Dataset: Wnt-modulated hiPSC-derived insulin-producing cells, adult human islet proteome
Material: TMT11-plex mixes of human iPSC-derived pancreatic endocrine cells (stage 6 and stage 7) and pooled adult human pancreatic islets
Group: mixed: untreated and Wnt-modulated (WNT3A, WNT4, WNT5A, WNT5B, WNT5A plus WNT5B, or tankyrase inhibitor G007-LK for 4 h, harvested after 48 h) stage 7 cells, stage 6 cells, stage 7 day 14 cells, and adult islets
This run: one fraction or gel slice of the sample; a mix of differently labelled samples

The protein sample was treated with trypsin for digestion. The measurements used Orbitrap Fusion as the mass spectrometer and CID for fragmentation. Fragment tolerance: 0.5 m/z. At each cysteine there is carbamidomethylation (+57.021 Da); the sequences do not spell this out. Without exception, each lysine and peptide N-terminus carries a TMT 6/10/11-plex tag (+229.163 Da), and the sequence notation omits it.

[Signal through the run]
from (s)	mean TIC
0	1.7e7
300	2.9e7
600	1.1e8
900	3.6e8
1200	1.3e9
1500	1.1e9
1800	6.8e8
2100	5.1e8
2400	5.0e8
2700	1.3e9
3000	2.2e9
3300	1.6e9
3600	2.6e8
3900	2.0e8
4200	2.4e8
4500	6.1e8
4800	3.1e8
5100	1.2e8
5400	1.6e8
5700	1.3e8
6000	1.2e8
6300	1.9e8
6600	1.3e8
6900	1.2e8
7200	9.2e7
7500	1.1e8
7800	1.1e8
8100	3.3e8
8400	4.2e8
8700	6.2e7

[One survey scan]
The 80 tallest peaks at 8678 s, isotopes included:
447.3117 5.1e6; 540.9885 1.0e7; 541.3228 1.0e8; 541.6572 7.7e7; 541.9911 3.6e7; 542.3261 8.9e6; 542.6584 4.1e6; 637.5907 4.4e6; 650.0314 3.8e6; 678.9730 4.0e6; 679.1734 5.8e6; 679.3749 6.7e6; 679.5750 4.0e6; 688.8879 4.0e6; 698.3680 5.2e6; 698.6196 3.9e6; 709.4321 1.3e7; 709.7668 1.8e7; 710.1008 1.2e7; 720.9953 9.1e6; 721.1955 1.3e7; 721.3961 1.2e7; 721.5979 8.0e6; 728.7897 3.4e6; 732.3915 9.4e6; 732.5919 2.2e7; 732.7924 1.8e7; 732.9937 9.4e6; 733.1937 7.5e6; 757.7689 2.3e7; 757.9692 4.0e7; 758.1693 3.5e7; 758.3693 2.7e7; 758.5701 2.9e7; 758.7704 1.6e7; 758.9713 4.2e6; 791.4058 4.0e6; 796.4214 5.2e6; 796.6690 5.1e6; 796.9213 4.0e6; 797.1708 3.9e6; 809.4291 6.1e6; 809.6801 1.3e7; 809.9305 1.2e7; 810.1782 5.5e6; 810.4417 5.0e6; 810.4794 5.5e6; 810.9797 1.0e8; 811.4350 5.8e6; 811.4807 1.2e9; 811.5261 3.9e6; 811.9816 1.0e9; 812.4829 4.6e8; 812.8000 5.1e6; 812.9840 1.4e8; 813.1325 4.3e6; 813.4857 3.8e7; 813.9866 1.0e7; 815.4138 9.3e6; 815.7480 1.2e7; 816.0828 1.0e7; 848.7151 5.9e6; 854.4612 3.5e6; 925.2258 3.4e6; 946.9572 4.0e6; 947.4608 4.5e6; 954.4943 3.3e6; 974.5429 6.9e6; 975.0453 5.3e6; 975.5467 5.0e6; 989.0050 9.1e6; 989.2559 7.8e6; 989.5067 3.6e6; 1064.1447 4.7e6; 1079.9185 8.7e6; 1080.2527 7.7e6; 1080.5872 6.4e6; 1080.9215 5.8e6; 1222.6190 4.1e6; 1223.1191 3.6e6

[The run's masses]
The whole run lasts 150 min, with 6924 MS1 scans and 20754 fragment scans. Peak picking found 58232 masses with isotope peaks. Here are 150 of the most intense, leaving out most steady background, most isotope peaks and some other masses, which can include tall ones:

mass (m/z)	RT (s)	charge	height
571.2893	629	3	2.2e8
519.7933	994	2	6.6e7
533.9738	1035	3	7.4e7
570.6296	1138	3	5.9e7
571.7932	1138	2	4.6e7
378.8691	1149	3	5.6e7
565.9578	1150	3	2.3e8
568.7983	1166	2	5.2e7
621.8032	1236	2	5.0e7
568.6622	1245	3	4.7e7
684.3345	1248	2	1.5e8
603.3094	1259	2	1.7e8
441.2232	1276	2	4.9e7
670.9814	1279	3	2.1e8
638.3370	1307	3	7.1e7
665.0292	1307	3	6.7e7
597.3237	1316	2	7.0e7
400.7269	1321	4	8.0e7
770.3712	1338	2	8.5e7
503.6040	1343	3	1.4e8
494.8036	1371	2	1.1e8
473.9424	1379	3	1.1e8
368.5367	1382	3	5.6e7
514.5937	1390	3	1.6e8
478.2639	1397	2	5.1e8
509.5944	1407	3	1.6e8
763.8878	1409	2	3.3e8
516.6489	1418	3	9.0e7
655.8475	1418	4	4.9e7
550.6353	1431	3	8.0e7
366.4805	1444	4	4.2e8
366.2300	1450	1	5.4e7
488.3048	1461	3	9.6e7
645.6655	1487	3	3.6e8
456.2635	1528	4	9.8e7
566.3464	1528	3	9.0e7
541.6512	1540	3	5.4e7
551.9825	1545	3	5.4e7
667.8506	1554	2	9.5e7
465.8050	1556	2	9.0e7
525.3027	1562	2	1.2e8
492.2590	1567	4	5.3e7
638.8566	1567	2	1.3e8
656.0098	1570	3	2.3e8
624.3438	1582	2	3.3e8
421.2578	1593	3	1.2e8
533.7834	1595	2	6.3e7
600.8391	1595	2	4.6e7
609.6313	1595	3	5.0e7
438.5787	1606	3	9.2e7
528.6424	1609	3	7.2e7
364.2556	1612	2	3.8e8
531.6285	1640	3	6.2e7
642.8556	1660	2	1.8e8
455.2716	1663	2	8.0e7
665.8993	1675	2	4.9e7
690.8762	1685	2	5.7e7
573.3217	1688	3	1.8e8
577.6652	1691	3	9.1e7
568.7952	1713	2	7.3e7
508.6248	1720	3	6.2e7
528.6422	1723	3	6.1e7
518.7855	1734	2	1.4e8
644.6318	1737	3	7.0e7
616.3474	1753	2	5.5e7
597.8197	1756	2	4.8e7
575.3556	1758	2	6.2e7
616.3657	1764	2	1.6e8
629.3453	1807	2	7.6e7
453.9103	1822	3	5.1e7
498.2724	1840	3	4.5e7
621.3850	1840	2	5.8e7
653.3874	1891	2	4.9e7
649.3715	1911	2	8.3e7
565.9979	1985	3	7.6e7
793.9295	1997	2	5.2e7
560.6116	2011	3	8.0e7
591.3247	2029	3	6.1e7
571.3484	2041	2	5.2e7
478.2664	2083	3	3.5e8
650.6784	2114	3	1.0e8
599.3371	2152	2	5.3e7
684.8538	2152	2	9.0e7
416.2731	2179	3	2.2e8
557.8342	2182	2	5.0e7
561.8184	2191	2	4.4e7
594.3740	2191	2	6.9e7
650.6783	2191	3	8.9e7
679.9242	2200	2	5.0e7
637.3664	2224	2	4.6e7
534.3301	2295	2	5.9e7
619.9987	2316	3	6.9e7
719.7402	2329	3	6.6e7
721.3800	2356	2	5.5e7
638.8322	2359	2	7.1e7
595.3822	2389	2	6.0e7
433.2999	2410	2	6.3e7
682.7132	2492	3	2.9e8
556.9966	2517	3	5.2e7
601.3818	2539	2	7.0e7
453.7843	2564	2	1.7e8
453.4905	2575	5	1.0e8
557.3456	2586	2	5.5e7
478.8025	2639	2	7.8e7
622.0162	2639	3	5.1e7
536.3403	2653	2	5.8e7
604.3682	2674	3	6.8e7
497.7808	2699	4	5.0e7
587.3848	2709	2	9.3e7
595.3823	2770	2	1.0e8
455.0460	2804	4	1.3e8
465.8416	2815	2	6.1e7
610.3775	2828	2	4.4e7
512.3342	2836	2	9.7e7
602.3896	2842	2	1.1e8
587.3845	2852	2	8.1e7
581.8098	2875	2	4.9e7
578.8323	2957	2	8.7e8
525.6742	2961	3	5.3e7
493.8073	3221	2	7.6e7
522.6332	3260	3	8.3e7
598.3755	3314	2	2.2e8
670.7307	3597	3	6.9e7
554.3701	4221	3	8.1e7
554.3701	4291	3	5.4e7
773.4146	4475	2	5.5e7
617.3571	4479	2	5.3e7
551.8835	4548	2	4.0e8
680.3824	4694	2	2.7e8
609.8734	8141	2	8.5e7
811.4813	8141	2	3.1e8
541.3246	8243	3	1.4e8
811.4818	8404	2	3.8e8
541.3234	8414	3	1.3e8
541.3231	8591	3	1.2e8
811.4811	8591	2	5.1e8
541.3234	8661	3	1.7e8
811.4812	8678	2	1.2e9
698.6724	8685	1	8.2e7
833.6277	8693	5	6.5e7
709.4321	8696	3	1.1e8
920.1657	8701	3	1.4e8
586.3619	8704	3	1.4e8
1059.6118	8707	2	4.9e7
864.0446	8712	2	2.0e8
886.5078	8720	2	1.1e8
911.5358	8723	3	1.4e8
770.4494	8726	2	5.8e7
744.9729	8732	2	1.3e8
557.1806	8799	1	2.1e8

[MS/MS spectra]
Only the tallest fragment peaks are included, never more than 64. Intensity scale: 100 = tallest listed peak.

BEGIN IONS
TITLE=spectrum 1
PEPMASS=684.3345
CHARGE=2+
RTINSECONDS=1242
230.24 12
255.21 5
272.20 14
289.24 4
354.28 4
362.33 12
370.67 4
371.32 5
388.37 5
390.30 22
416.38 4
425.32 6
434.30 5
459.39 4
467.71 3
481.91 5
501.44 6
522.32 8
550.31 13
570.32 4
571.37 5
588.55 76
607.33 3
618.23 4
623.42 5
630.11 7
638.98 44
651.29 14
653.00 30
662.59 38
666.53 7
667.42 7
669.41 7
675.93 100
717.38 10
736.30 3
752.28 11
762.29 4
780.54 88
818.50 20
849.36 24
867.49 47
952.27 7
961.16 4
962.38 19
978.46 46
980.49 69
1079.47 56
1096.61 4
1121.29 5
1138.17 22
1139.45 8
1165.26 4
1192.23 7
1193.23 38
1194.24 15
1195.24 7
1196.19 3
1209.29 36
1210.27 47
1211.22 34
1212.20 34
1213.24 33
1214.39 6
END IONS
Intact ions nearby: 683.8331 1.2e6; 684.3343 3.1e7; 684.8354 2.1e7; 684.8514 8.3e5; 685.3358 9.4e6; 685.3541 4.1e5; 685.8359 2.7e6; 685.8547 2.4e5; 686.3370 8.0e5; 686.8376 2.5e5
Labelled peaks:
mz,ion
289.24,y2+ +NR
388.37,y3+ +V
501.44,y4+ +L
588.55,y5+ +S
717.38,y6+ +E
818.50,y7+ +T
978.46,y8+ +C
390.30,b1+ +C
550.31,b2+ +C
651.29,b3+ +T
780.54,b4+ +E
867.49,b5+ +S
980.49,b6+ +L
1079.47,b7+ +V
272.20,y2-NH3+
371.32,y3-NH3+
570.32,y5-H2O+
571.37,y5-NH3+
762.29,b4-H2O+
849.36,b5-H2O+
962.38,b6-H2O+
362.33,a1+
522.32,a2+
623.42,a3+
Likeliest peptide: CCTESLVNR
P(correct): 99%
Alternative assignments: none found
From: Albumin (ALB, P02769, Bos taurus), a common contaminant

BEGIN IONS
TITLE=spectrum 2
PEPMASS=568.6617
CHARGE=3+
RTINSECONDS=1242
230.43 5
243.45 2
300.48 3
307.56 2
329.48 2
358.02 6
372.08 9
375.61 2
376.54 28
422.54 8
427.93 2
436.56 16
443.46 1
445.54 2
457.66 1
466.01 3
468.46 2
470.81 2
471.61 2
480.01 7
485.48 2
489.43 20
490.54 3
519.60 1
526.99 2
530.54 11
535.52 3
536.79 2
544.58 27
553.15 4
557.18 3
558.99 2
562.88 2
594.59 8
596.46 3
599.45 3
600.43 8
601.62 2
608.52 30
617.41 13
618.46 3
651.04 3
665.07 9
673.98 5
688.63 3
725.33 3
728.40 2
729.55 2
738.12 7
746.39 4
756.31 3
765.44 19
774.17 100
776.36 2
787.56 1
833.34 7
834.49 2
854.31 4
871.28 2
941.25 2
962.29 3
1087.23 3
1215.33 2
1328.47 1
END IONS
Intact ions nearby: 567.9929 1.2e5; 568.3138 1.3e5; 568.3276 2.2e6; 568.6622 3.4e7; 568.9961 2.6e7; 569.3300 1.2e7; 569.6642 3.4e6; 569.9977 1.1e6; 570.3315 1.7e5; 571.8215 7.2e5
Labelled peaks:
mz,ion
376.54,y1+ +K
489.43,y2+ +I
617.41,y3+ +Q
746.39,y4+ +E
833.34,y5+ +S
688.63,y9++
372.08,b4++
436.56,b5++ +E
480.01,b6++ +S
544.58,b7++ +E
608.52,b8++ +Q
665.07,b9++ +I
600.43,y3-NH3+
596.46,b3-NH3+
725.33,b4-NH3+
562.88,parent-H2O+++
490.54,y2+ isotope
601.62,y3-NH3+ isotope
618.46,y3+ isotope
834.49,y5+ isotope
Likeliest peptide: VRQEESEQIK
P(correct): 99%
Alternative assignments: none found
From: Keratin, type II cytoskeletal 7 (KRT7, P08729) (or a close relative)

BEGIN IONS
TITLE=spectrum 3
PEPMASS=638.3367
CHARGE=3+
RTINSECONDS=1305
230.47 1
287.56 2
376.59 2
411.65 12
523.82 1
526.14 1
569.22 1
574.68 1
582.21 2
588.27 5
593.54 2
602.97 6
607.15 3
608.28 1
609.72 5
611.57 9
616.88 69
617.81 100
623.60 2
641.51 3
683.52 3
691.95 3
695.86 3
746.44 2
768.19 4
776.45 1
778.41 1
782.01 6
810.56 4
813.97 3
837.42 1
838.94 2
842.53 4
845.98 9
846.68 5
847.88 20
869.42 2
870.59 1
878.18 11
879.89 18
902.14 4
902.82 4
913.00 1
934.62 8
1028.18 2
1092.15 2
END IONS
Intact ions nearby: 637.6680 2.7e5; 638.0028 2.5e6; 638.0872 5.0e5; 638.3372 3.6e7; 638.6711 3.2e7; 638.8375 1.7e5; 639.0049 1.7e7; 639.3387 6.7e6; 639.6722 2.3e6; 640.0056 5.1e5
Labelled peaks:
mz,ion
411.65,y5++
641.51,y11++
691.95,y12++ +T
813.97,y14++ +PM(ox)
695.86,b13++
Likeliest peptide: GPM(ox)TGSSGGDR(me2)GGFK
P(correct): 30%
Alternative assignments: none found
From: TATA-binding protein-associated factor 2N (TAF15, Q92804), if the peptide is right

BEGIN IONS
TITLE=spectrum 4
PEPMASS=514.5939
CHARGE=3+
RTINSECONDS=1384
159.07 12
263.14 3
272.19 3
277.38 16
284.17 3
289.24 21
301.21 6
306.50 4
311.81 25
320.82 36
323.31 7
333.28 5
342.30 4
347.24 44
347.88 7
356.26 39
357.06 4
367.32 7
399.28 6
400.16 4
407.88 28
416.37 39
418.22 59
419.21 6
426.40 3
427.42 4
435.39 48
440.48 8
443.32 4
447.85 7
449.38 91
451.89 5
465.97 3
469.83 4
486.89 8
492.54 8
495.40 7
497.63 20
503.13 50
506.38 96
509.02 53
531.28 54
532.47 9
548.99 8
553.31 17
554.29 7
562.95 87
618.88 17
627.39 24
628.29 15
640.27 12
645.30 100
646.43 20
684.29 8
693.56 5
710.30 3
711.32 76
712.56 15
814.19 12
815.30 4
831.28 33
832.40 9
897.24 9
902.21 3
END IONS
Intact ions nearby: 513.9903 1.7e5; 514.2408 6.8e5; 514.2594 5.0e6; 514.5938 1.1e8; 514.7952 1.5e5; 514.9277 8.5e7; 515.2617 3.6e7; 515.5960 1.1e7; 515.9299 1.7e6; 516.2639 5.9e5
Labelled peaks:
mz,ion
289.24,y2+ +NR
418.22,y3+ +E
531.28,y4+ +L
645.30,y5+ +N
323.31,y5++
831.28,y6+ +W
416.37,y6++
451.89,y7++ +A
495.40,y8++ +S
367.32,b1+ +H
553.31,b3+ +GE
277.38,b3++
640.27,b4+ +S
320.82,b4++
711.32,b5+ +A
356.26,b5++
449.38,b6++ +W
506.38,b7++ +N
562.95,b8++ +L
627.39,b9++ +E
684.29,b10++ +N
272.19,y2-NH3+
347.24,b5-H2O++
440.48,b6-H2O++
159.07,W immonium
419.21,y3+ isotope
532.47,y4+ isotope
554.29,b3+ isotope
646.43,y5+ isotope
832.40,y6+ isotope
Likeliest peptide: HGESAWNLENR
P(correct): 99%
Alternative assignments: none found
From: Phosphoglycerate mutase 1 (PGAM1, P18669)

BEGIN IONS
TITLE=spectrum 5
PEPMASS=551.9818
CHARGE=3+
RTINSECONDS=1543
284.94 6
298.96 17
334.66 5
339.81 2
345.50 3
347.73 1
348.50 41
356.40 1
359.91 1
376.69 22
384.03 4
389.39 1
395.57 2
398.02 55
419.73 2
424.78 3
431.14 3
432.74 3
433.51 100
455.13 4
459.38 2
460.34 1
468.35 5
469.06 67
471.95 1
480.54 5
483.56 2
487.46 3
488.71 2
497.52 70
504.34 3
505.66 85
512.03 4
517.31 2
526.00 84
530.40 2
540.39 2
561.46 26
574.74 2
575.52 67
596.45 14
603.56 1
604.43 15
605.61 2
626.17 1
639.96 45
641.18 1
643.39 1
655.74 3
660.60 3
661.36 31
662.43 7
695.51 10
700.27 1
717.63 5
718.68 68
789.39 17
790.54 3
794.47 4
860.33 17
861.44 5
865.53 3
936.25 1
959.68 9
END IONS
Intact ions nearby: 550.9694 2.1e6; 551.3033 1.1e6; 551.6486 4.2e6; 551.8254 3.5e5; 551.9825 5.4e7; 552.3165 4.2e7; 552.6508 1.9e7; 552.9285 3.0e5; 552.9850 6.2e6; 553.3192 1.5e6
Labelled peaks:
mz,ion
505.66,y2+ +EK
604.43,y3+ +V
661.36,y4+ +G
718.68,y5+ +G
789.39,y6+ +A
395.57,y6++
860.33,y7+ +A
959.68,y8+ +V
480.54,y8++
655.74,y11++ +NHV
345.50,b1+ +D
596.45,b3+ +NH
298.96,b3++
695.51,b4+ +V
348.50,b4++
794.47,b5+ +V
398.02,b5++
865.53,b6+ +A
433.51,b6++
469.06,b7++ +A
497.52,b8++ +G
526.00,b9++ +G
575.52,b10++ +V
639.96,b11++ +E
487.46,y2-H2O+
605.61,y3+ isotope
662.43,y4+ isotope
790.54,y6+ isotope
861.44,y7+ isotope
Likeliest peptide: DNHVVAAGGVEK
P(correct): 99%
Alternative assignments: none found
From: Nicotinate-nucleotide pyrophosphorylase [carboxylating] (QPRT, Q15274)

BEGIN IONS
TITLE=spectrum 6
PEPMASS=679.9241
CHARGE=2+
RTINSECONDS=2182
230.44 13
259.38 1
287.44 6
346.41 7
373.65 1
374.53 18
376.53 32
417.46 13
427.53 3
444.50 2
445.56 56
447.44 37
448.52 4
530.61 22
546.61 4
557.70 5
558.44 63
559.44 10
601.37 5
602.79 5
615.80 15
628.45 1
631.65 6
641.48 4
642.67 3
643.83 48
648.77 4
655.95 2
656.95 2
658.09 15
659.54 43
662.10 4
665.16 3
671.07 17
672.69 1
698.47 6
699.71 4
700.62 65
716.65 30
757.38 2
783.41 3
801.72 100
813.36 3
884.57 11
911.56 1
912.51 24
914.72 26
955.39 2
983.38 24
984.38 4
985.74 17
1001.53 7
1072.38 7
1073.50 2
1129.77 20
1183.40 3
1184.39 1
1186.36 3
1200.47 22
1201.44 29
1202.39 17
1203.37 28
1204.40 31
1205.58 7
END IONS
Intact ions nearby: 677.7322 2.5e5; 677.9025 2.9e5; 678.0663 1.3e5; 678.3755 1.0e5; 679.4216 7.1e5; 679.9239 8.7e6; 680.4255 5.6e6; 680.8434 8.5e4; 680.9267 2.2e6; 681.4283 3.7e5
Labelled peaks:
mz,ion
376.53,y1+ +K
447.44,y2+ +A
546.61,y3+ +V
643.83,y4+ +P
700.62,y5+ +G
801.72,y6+ +T
914.72,y7+ +I
985.74,y8+ +A
287.44,b1+ +G
374.53,b2+ +S
445.56,b3+ +A
558.44,b4+ +I
659.54,b5+ +T
716.65,b6+ +G
912.51,b8+ +PV
427.53,b3-H2O+
641.48,b5-H2O+
698.47,b6-H2O+
259.38,a1+
346.41,a2+
417.46,a3+
530.61,a4+
671.07,parent-H2O++
448.52,y2+ isotope
559.44,b4+ isotope
Likeliest peptide: GSAITGPVAK
P(correct): 99%
Alternative assignments: none found
From: Large ribosomal subunit protein uL14 (RPL23, P62829)

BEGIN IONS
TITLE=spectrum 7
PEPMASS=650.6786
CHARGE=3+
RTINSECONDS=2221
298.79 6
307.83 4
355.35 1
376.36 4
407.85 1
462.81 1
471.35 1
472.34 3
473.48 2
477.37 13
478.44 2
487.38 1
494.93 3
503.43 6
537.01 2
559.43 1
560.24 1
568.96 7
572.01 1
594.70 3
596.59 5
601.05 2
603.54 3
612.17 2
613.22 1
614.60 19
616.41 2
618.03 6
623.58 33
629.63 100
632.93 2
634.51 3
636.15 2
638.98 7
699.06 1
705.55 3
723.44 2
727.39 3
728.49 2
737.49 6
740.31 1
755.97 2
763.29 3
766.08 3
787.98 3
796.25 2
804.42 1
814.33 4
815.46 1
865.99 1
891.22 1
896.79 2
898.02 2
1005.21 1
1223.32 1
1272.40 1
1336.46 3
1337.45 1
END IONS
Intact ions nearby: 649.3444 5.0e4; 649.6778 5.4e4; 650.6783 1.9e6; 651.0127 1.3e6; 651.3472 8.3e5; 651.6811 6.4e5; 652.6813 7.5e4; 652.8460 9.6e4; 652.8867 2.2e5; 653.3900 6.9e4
Labelled peaks:
mz,ion
376.36,y1+ +K
477.37,y2+ +T
614.60,y3+ +H
307.83,y3++
727.39,y4+ +I
814.33,y5+ +S
594.70,y8++ +QNM
472.34,b2+ +LE
763.29,b5+ +SGM(ox)
503.43,b7++ +QN
568.96,b8++ +M
1336.46,b10+ +SI
737.49,b11++ +H
787.98,b12++ +T
478.44,y2+ isotope
728.49,y4+ isotope
815.46,y5+ isotope
1337.45,b10+ isotope
Likeliest peptide: LESGM(ox)QNMSIHTK
P(correct): 99%
Alternative assignments: none found
From: Keratin, type II cytoskeletal 8 (KRT8, P05787) (or a close relative)

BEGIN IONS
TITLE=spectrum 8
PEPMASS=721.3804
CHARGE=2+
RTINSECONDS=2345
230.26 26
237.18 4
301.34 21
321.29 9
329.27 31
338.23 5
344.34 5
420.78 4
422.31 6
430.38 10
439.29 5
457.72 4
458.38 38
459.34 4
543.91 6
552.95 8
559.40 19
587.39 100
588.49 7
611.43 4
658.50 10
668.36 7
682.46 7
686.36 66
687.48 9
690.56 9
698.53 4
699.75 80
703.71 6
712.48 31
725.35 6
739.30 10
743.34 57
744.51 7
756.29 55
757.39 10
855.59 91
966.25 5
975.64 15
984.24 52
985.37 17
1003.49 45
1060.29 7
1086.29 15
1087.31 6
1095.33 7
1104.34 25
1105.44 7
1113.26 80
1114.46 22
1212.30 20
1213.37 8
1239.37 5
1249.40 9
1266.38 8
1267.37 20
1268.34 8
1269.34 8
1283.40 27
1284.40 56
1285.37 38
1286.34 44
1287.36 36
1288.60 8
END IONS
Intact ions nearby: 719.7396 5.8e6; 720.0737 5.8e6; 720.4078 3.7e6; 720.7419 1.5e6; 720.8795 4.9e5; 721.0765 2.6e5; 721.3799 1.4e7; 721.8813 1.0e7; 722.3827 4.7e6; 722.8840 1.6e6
Labelled peaks:
mz,ion
338.23,y2+ +YR
439.29,y3+ +T
756.29,y6+ +GPY
855.59,y7+ +V
984.24,y8+ +E
1113.26,y9+ +E
329.27,b1+ +V
458.38,b2+ +E
587.39,b3+ +E
686.36,b4+ +V
743.34,b5+ +G
1003.49,b7+ +PY
1104.34,b8+ +T
1267.37,b9+ +Y
422.31,y3-NH3+
739.30,y6-NH3+
1095.33,y9-H2O+
668.36,b4-H2O+
725.35,b5-H2O+
1249.40,b9-H2O+
301.34,a1+
430.38,a2+
559.40,a3+
658.50,a4+
712.48,parent-H2O++
459.34,b2+ isotope
588.49,b3+ isotope
687.48,b4+ isotope
744.51,b5+ isotope
757.39,y6+ isotope
985.37,y8+ isotope
1105.44,b8+ isotope
1268.34,b9+ isotope
Likeliest peptide: VEEVGPYTYR
P(correct): 99%
Alternative assignments: none found
From: Lysosome membrane protein 2 (SCARB2, Q14108)

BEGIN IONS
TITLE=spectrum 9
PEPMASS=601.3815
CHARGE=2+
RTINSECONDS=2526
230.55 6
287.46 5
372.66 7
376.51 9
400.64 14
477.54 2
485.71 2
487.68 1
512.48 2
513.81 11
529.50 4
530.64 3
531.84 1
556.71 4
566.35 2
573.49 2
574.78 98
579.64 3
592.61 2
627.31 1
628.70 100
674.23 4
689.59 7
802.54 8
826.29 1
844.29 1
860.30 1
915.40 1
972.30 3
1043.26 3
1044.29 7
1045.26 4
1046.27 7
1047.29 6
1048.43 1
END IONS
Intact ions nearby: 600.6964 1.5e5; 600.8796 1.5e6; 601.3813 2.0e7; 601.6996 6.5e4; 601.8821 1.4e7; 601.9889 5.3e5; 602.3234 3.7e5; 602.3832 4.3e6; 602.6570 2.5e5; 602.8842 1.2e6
Labelled peaks:
mz,ion
376.51,y1+ +K
477.54,y2+ +T
574.78,y3+ +P
689.59,y4+ +D
287.46,b1+ +G
400.64,b2+ +I
513.81,b3+ +I
628.70,b4+ +D
556.71,y3-H2O+
372.66,a2+
485.71,a3+
592.61,parent-H2O++
Likeliest peptide: GIIDPTK
P(correct): 99%
Alternative assignments: none found
From: 60 kDa heat shock protein, mitochondrial (HSPD1, P10809)

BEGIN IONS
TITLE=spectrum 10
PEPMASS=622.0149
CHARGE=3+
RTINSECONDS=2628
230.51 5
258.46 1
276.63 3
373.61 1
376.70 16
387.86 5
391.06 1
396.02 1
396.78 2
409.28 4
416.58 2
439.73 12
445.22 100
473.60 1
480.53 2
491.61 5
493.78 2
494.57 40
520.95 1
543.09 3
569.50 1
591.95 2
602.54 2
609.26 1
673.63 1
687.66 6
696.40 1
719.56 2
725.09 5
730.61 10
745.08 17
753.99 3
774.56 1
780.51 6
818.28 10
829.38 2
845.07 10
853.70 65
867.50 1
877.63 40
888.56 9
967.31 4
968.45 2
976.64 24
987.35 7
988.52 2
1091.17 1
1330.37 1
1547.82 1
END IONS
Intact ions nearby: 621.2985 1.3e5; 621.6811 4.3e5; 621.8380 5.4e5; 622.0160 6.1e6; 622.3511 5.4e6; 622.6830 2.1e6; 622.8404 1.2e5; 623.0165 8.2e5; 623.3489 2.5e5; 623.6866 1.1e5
Labelled peaks:
mz,ion
376.70,y1+ +K
491.61,y2+ +D
780.51,y4+ +CE
877.63,y5+ +P
976.64,y6+ +V
725.09,y8++ +KD
888.56,b3+ +WKD
445.22,b3++
494.57,b4++ +V
543.09,b5++ +P
687.66,b7++ +CE
745.08,b8++ +D
Likeliest peptide: WKDVPCEDK
P(correct): 99%
Alternative assignments: none found
From: Lithostathine-1-alpha (REG1A, P05451)

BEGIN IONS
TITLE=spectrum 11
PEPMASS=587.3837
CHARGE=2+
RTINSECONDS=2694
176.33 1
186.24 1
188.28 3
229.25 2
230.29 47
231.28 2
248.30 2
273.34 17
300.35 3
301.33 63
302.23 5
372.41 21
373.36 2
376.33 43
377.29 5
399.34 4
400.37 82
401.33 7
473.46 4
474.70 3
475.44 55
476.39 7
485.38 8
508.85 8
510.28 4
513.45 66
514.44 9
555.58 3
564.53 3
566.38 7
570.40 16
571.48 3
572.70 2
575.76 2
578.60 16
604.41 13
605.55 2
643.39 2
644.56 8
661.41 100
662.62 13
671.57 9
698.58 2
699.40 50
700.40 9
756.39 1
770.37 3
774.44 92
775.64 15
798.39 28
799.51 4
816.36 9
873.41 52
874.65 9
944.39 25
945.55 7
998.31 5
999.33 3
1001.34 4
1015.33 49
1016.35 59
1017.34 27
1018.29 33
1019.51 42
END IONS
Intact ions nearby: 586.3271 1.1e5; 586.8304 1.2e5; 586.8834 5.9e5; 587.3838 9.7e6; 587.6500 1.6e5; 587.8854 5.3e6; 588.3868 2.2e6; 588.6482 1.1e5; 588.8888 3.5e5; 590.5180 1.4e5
Labelled peaks:
mz,ion
376.33,y1+ +K
475.44,y2+ +V
604.41,y3+ +E
661.41,y4+ +G
774.44,y5+ +L
873.41,y6+ +V
301.33,b1+ +A
400.37,b2+ +V
513.45,b3+ +L
570.40,b4+ +G
699.40,b5+ +E
798.39,b6+ +V
643.39,y4-H2O+
273.34,a1+
372.41,a2+
485.38,a3+
578.60,parent-H2O++
377.29,y1+ isotope
401.33,b2+ isotope
476.39,y2+ isotope
514.44,b3+ isotope
571.48,b4+ isotope
605.55,y3+ isotope
700.40,b5+ isotope
775.64,y5+ isotope
799.51,b6+ isotope
Likeliest peptide: AVLGEVK
P(correct): 99%
Alternative assignments: none found
From: Elongation factor 1-gamma (EEF1G, P26641)

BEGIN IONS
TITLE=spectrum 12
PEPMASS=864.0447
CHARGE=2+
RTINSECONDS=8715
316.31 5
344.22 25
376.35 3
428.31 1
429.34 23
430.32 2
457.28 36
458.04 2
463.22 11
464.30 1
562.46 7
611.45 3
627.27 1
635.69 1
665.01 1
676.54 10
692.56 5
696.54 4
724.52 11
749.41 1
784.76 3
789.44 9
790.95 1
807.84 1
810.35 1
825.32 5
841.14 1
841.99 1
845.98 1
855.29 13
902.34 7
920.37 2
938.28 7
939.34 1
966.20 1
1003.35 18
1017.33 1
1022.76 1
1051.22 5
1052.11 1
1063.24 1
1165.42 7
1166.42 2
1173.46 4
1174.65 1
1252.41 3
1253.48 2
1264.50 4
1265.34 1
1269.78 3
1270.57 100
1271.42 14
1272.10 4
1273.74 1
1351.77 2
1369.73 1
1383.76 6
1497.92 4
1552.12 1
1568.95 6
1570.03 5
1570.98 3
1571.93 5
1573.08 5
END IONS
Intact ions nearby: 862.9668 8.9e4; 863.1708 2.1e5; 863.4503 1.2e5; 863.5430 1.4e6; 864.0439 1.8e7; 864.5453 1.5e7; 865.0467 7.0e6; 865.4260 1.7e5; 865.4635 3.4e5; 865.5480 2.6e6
Labelled peaks:
mz,ion
376.35,y1+ +K
463.22,y2+ +S
562.46,y3+ +V
676.54,y4+ +N
789.44,y5+ +L
902.34,y6+ +L
1003.35,y7+ +T
1173.46,y9+ +GI
1270.57,y10+ +P
1383.76,y11+ +I
692.56,y11++
344.22,b1+ +N
457.28,b2+ +I
611.45,b4+ +PG
724.52,b5+ +I
825.32,b6+ +T
938.28,b7+ +L
1165.42,b9+ +LN
1264.50,b10+ +V
1351.77,b11+ +S
429.34,a2+
696.54,a5+
464.30,y2+ isotope
939.34,b7+ isotope
1166.42,b9+ isotope
1174.65,y9+ isotope
1265.34,b10+ isotope
1271.42,y10+ isotope
Likeliest peptide: NIPGITLLNVSK
P(correct): 99%
Alternative assignments: none found
From: Large ribosomal subunit protein uL4 (RPL4, P36578)

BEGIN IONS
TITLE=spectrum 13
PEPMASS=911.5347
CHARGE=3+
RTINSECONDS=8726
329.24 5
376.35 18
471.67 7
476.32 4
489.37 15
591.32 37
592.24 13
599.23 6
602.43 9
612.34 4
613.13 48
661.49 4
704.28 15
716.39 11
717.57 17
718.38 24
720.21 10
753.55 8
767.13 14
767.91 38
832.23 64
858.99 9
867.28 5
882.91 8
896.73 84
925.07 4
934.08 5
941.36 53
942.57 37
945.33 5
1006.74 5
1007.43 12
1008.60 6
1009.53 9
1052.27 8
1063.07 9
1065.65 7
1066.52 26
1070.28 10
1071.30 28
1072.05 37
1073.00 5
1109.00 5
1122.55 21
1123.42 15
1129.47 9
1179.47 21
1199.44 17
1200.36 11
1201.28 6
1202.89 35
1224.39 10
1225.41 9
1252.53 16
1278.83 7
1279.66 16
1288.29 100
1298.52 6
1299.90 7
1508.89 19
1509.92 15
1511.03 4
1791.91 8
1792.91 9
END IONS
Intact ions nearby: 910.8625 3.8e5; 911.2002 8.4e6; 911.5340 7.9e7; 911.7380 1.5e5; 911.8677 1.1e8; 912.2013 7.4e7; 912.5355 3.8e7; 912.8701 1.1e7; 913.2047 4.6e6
Labelled peaks:
mz,ion
376.35,y1+ +K
489.37,y2+ +I
602.43,y3+ +L
716.39,y4+ +N
1508.89,y11+
1007.43,y13++ +FK
1072.05,y14++ +E
1129.47,y15++ +D
1202.89,y16++ +F
329.24,b1+ +V
476.32,b2+ +F
591.32,b3+ +D
613.13,b6++ +EFK
661.49,b7++ +P
718.38,b8++ +L
767.91,b9++ +V
832.23,b10++ +E
1791.91,b11+ +E
896.73,b11++
945.33,b12++ +P
1009.53,b13++ +Q
1066.52,b14++ +N
1122.55,b15++ +L
1179.47,b16++ +I
1063.07,y14-NH3++ or y14-H2O++
592.24,b3+ isotope
1509.92,y11+ isotope
1792.91,b11+ isotope
Likeliest peptide: VFDEFKPLVEEPQNLIK
P(correct): 99%
Alternative assignments: none found
From: Albumin (ALB, P02768)

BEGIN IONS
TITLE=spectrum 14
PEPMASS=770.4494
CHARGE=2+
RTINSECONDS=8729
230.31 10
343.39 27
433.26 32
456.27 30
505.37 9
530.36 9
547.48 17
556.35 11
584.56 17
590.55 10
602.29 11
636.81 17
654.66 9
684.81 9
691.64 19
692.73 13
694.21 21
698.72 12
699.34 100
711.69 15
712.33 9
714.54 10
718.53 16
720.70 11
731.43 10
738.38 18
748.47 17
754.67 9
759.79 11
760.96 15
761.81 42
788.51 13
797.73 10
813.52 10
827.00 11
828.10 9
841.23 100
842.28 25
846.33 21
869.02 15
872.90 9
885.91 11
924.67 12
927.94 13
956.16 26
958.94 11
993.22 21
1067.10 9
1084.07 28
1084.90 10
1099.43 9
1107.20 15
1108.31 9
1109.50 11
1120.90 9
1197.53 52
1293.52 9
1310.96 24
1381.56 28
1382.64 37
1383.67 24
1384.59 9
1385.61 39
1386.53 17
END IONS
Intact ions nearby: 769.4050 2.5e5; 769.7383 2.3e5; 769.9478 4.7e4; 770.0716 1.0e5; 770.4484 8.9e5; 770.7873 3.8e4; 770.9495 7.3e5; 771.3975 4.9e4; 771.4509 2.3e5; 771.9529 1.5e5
Labelled peaks:
mz,ion
433.26,y2+ +GK
694.21,y4+ +FN
841.23,y5+ +F
1197.53,y8+ +LQD
343.39,b1+ +L
456.27,b2+ +L
699.34,b4+ +QD
846.33,b5+ +F
556.35,a3+
761.81,parent-H2O++
842.28,y5+ isotope
Likeliest peptide: LLQDFFNGK
P(correct): 99%
Alternative assignments: none found
From: Heat shock cognate 71 kDa protein (HSPA8, P11142) (or a close relative)

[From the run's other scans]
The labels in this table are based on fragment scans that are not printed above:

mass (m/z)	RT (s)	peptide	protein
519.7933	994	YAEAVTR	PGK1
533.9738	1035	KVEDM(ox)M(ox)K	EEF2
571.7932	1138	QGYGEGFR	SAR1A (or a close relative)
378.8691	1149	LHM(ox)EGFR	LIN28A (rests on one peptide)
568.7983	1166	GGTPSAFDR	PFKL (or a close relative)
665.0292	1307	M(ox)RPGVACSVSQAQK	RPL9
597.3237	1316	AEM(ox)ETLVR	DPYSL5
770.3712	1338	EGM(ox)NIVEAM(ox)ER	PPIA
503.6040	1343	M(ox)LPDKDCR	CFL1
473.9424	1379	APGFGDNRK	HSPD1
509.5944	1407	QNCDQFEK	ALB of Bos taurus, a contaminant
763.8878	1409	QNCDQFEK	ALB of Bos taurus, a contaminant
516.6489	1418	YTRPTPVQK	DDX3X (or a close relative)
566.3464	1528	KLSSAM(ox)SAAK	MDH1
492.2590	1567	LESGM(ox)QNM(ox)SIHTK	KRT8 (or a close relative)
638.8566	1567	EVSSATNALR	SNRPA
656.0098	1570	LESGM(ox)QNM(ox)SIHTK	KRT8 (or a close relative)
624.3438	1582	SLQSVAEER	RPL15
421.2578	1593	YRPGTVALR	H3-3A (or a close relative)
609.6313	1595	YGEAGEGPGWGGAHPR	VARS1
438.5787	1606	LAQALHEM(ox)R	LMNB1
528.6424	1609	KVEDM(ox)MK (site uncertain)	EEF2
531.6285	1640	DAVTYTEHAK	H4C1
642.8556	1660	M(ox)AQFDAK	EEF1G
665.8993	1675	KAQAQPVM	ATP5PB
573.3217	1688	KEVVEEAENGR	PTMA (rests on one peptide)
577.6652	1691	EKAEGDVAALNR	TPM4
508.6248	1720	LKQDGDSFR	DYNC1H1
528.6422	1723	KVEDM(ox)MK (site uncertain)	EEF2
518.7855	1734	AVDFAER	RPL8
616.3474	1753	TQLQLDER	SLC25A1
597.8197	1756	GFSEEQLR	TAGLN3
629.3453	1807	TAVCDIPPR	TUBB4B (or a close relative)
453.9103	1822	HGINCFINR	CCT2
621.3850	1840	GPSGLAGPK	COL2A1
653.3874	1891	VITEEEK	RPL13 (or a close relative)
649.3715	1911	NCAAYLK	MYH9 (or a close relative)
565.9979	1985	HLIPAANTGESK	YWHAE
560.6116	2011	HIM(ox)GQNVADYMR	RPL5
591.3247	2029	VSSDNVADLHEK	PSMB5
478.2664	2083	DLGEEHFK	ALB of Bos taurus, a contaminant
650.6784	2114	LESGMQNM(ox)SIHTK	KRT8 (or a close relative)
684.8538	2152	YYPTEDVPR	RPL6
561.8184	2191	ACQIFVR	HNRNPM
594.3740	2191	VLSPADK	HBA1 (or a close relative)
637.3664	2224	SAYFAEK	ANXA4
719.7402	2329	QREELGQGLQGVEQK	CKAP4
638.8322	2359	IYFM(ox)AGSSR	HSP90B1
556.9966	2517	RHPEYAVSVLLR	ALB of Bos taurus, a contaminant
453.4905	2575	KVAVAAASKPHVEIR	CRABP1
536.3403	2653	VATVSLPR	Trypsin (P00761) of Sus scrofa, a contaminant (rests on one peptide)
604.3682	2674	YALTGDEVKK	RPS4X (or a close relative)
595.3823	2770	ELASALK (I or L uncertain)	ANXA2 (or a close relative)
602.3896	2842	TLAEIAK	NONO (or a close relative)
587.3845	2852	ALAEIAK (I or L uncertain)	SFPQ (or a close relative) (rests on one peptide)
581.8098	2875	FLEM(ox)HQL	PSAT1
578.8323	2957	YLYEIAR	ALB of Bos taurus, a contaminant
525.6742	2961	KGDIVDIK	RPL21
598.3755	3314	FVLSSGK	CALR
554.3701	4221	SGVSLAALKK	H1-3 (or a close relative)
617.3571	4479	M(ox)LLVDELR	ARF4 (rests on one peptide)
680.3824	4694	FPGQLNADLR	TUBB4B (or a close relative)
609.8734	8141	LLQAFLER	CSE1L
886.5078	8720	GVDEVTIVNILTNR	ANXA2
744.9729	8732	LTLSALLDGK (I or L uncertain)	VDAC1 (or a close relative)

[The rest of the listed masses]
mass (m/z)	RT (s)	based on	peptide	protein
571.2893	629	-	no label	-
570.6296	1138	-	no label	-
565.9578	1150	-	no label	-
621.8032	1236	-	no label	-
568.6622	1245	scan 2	VRQEESEQIK	KRT7 (or a close relative)
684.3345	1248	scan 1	CCTESLVNR	ALB of Bos taurus, a contaminant
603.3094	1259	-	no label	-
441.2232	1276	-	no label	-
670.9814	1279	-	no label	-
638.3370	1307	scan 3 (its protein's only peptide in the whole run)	GPM(ox)TGSSGGDR(me2)GGFK (only a guess)	TAF15, if the peptide is right (rests on one peptide)
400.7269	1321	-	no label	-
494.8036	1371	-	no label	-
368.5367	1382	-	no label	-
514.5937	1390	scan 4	HGESAWNLENR	PGAM1
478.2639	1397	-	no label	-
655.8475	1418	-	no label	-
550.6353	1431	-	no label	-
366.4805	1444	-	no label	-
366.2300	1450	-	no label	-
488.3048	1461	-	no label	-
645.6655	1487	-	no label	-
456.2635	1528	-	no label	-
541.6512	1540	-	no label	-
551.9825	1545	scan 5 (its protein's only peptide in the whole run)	DNHVVAAGGVEK	QPRT (rests on one peptide)
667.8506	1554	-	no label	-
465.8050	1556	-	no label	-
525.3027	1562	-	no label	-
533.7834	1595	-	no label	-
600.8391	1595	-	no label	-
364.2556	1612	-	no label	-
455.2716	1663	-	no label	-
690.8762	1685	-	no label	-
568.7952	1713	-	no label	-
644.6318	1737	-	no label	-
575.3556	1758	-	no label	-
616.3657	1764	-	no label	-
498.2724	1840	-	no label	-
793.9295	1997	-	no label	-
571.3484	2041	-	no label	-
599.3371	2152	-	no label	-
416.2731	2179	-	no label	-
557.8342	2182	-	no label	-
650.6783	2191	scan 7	LESGM(ox)QNMSIHTK	KRT8 (or a close relative)
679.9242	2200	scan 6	GSAITGPVAK	RPL23
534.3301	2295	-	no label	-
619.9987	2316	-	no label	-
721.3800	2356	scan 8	VEEVGPYTYR	SCARB2
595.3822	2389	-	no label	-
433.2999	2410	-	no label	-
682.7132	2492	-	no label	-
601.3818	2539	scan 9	GIIDPTK	HSPD1
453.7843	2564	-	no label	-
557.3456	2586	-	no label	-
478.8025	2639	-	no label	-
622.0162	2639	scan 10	WKDVPCEDK	REG1A
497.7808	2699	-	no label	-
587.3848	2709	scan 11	AVLGEVK	EEF1G
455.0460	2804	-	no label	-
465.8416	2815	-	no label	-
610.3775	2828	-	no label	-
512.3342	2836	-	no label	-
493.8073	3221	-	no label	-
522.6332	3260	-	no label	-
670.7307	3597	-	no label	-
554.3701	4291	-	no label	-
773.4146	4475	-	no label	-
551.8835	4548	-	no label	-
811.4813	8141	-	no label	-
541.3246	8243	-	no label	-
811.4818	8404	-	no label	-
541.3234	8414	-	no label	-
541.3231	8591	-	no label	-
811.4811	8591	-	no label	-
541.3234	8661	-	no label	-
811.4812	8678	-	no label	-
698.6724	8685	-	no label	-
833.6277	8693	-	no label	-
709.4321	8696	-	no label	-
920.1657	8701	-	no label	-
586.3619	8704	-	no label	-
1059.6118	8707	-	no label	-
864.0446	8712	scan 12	NIPGITLLNVSK	RPL4
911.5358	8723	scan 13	VFDEFKPLVEEPQNLIK	ALB
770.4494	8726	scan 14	LLQDFFNGK	HSPA8 (or a close relative)
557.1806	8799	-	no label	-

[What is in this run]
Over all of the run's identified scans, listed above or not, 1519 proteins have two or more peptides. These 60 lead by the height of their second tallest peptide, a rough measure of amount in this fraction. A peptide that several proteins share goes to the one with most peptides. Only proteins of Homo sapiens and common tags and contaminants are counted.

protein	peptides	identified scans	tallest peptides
Albumin (ALB, P02769, Bos taurus), a common contaminant	38	71	8.7e8 4.6e8 3.5e8
Annexin A2 (ANXA2, P07355)	7	8	1.2e8 1.1e8 1.0e8
Elongation factor 1-gamma (EEF1G, P26641)	7	12	1.8e8 9.3e7 6.2e6
Non-selective voltage-gated ion channel VDAC1 (VDAC1, P21796)	5	6	1.3e8 8.9e7 8.3e5
Tubulin beta-4B chain (TUBB4B, P68371) (or a close relative)	15	54	2.7e8 7.6e7 2.2e7
60 kDa heat shock protein, mitochondrial (HSPD1, P10809)	11	15	1.1e8 7.0e7 2.9e7
Histone H4 (H4C1, P62805)	9	61	1.1e9 6.2e7 3.6e7
Cytoplasmic dynein 1 heavy chain 1 (DYNC1H1, Q14204)	25	30	6.2e7 6.0e7 2.6e7
Non-POU domain-containing octamer-binding protein (NONO, Q15233)	9	10	1.1e8 4.5e7 4.5e6
Collagen alpha-1(II) chain (COL2A1, P02458)	12	20	5.8e7 4.2e7 3.5e6
Malate dehydrogenase, cytoplasmic (MDH1, P40925)	5	8	9.0e7 4.2e7 1.2e7
Myosin-9 (MYH9, P35579)	19	23	8.3e7 4.1e7 3.5e7
14-3-3 protein epsilon (YWHAE, P62258)	8	11	7.6e7 4.0e7 6.4e6
Large ribosomal subunit protein eL6 (RPL6, Q02878)	2	2	9.0e7 3.8e7
Albumin (ALB, P02768)	12	15	1.4e8 3.6e7 1.3e7
Tubulin alpha-1A chain (TUBA1A, Q71U36) (or a close relative)	22	29	3.4e7 3.3e7 1.1e7
Annexin A4 (ANXA4, P09525)	7	8	4.6e7 3.3e7 1.1e6
ATP-dependent RNA helicase A (DHX9, Q08211)	5	5	3.5e7 3.0e7 3.5e6
Phosphoglycerate kinase 1 (PGK1, P00558)	4	4	6.6e7 2.6e7 1.3e5
Tricarboxylate transport protein, mitochondrial (SLC25A1, P53007)	3	3	5.5e7 2.1e7 4.5e5
Dihydrolipoyl dehydrogenase, mitochondrial (DLD, P09622)	4	7	2.0e7 1.9e7 1.0e7
Heterogeneous nuclear ribonucleoprotein R (HNRNPR, O43390)	5	6	2.0e7 1.9e7 5.9e6
Heterogeneous nuclear ribonucleoprotein K (HNRNPK, P61978)	5	7	5.0e7 1.8e7 1.0e7
Lithostathine-1-alpha (REG1A, P05451)	4	5	5.1e7 1.8e7 4.3e5
Myosin-10 (MYH10, P35580)	12	14	2.1e7 1.6e7 4.1e6
Cellular retinoic acid-binding protein 1 (CRABP1, P29762)	10	14	1.0e8 1.6e7 1.1e7
Peptidyl-prolyl cis-trans isomerase A (PPIA, P62937)	3	9	8.5e7 1.6e7 7.4e5
Nuclear autoantigenic sperm protein (NASP, P49321)	5	7	3.8e7 1.5e7 6.2e6
ATP-dependent RNA helicase DDX3X (DDX3X, O00571)	3	3	9.0e7 1.5e7 3.3e6
14-3-3 protein theta (YWHAQ, P27348)	5	8	2.1e7 1.4e7 2.0e6
Matrin-3 (MATR3, P43243)	6	6	2.3e7 1.4e7 3.8e6
Sarcoplasmic/endoplasmic reticulum calcium ATPase 2 (ATP2A2, P16615)	4	6	3.1e7 1.4e7 2.6e6
Small ribosomal subunit protein eS4, X isoform (RPS4X, P62701) (or a close relative)	5	5	6.8e7 1.4e7 5.1e6
ATP synthase peripheral stalk subunit OSCP, mitochondrial (ATP5PO, P48047)	3	5	2.6e7 1.4e7 7.7e4
Tropomyosin alpha-4 chain (TPM4, P67936)	4	4	9.1e7 1.4e7 4.8e5
Ribosomal protein eL42-like (RPL36AL, Q969Q0)	2	2	1.8e7 1.4e7
Desmoplakin (DSP, P15924)	19	22	1.5e7 1.3e7 1.0e7
Puromycin-sensitive aminopeptidase (NPEPPS, P55786)	7	8	1.9e7 1.3e7 5.8e6
Aldehyde dehydrogenase 1A1 (ALDH1A1, P00352)	6	6	1.7e7 1.3e7 1.3e7
Hexokinase-1 (HK1, P19367)	5	6	1.4e7 1.3e7 3.9e5
T-complex protein 1 subunit delta (CCT4, P50991)	3	3	1.9e7 1.3e7 1.7e6
26S proteasome non-ATPase regulatory subunit 8 (PSMD8, P48556)	2	2	2.2e7 1.3e7
Filamin-A (FLNA, P21333)	16	17	1.8e7 1.2e7 1.0e7
Annexin A6 (ANXA6, P08133)	7	8	2.3e7 1.2e7 5.8e6
6-phosphogluconate dehydrogenase, decarboxylating (PGD, P52209)	4	5	1.8e7 1.2e7 1.7e6
Small ribosomal subunit protein uS17 (RPS11, P62280)	3	3	1.4e7 1.2e7 4.5e6
Glutathione synthetase (GSS, P48637)	2	2	3.0e7 1.2e7
Ras-related protein Ral-A (RALA, P11233)	2	2	1.4e7 1.2e7
Glyceraldehyde-3-phosphate dehydrogenase (GAPDH, P04406)	8	15	2.3e7 1.1e7 1.1e7
Dihydropyrimidinase-related protein 5 (DPYSL5, Q9BPU6)	5	9	7.0e7 1.1e7 5.6e6
Eukaryotic translation initiation factor 4 gamma 1 (EIF4G1, Q04637)	6	7	1.8e7 1.1e7 3.1e5
Large ribosomal subunit protein eL27 (RPL27, P61353)	4	7	2.4e7 1.1e7 6.1e5
Cofilin-1 (CFL1, P23528)	5	6	1.4e8 1.1e7 5.3e5
Interleukin enhancer-binding factor 3 (ILF3, Q12906)	4	5	1.4e7 1.1e7 2.1e6
Lactoylglutathione lyase (GLO1, Q04760)	2	3	1.3e7 1.1e7
Probable ATP-dependent RNA helicase DDX5 (DDX5, P17844)	8	11	2.5e7 1.0e7 7.1e6
WD repeat-containing protein 1 (WDR1, O75083)	5	11	1.1e7 1.0e7 1.6e6
L-lactate dehydrogenase A chain (LDHA, P00338)	3	3	1.5e7 1.0e7 2.5e5
Ribosomal protein uL24-like (RPL26L1, Q9UNX3) (or a close relative)	2	2	2.7e7 9.8e6
Actin, cytoplasmic 2 (ACTG1, P63261) (or a close relative)	23	50	1.3e7 9.7e6 8.1e6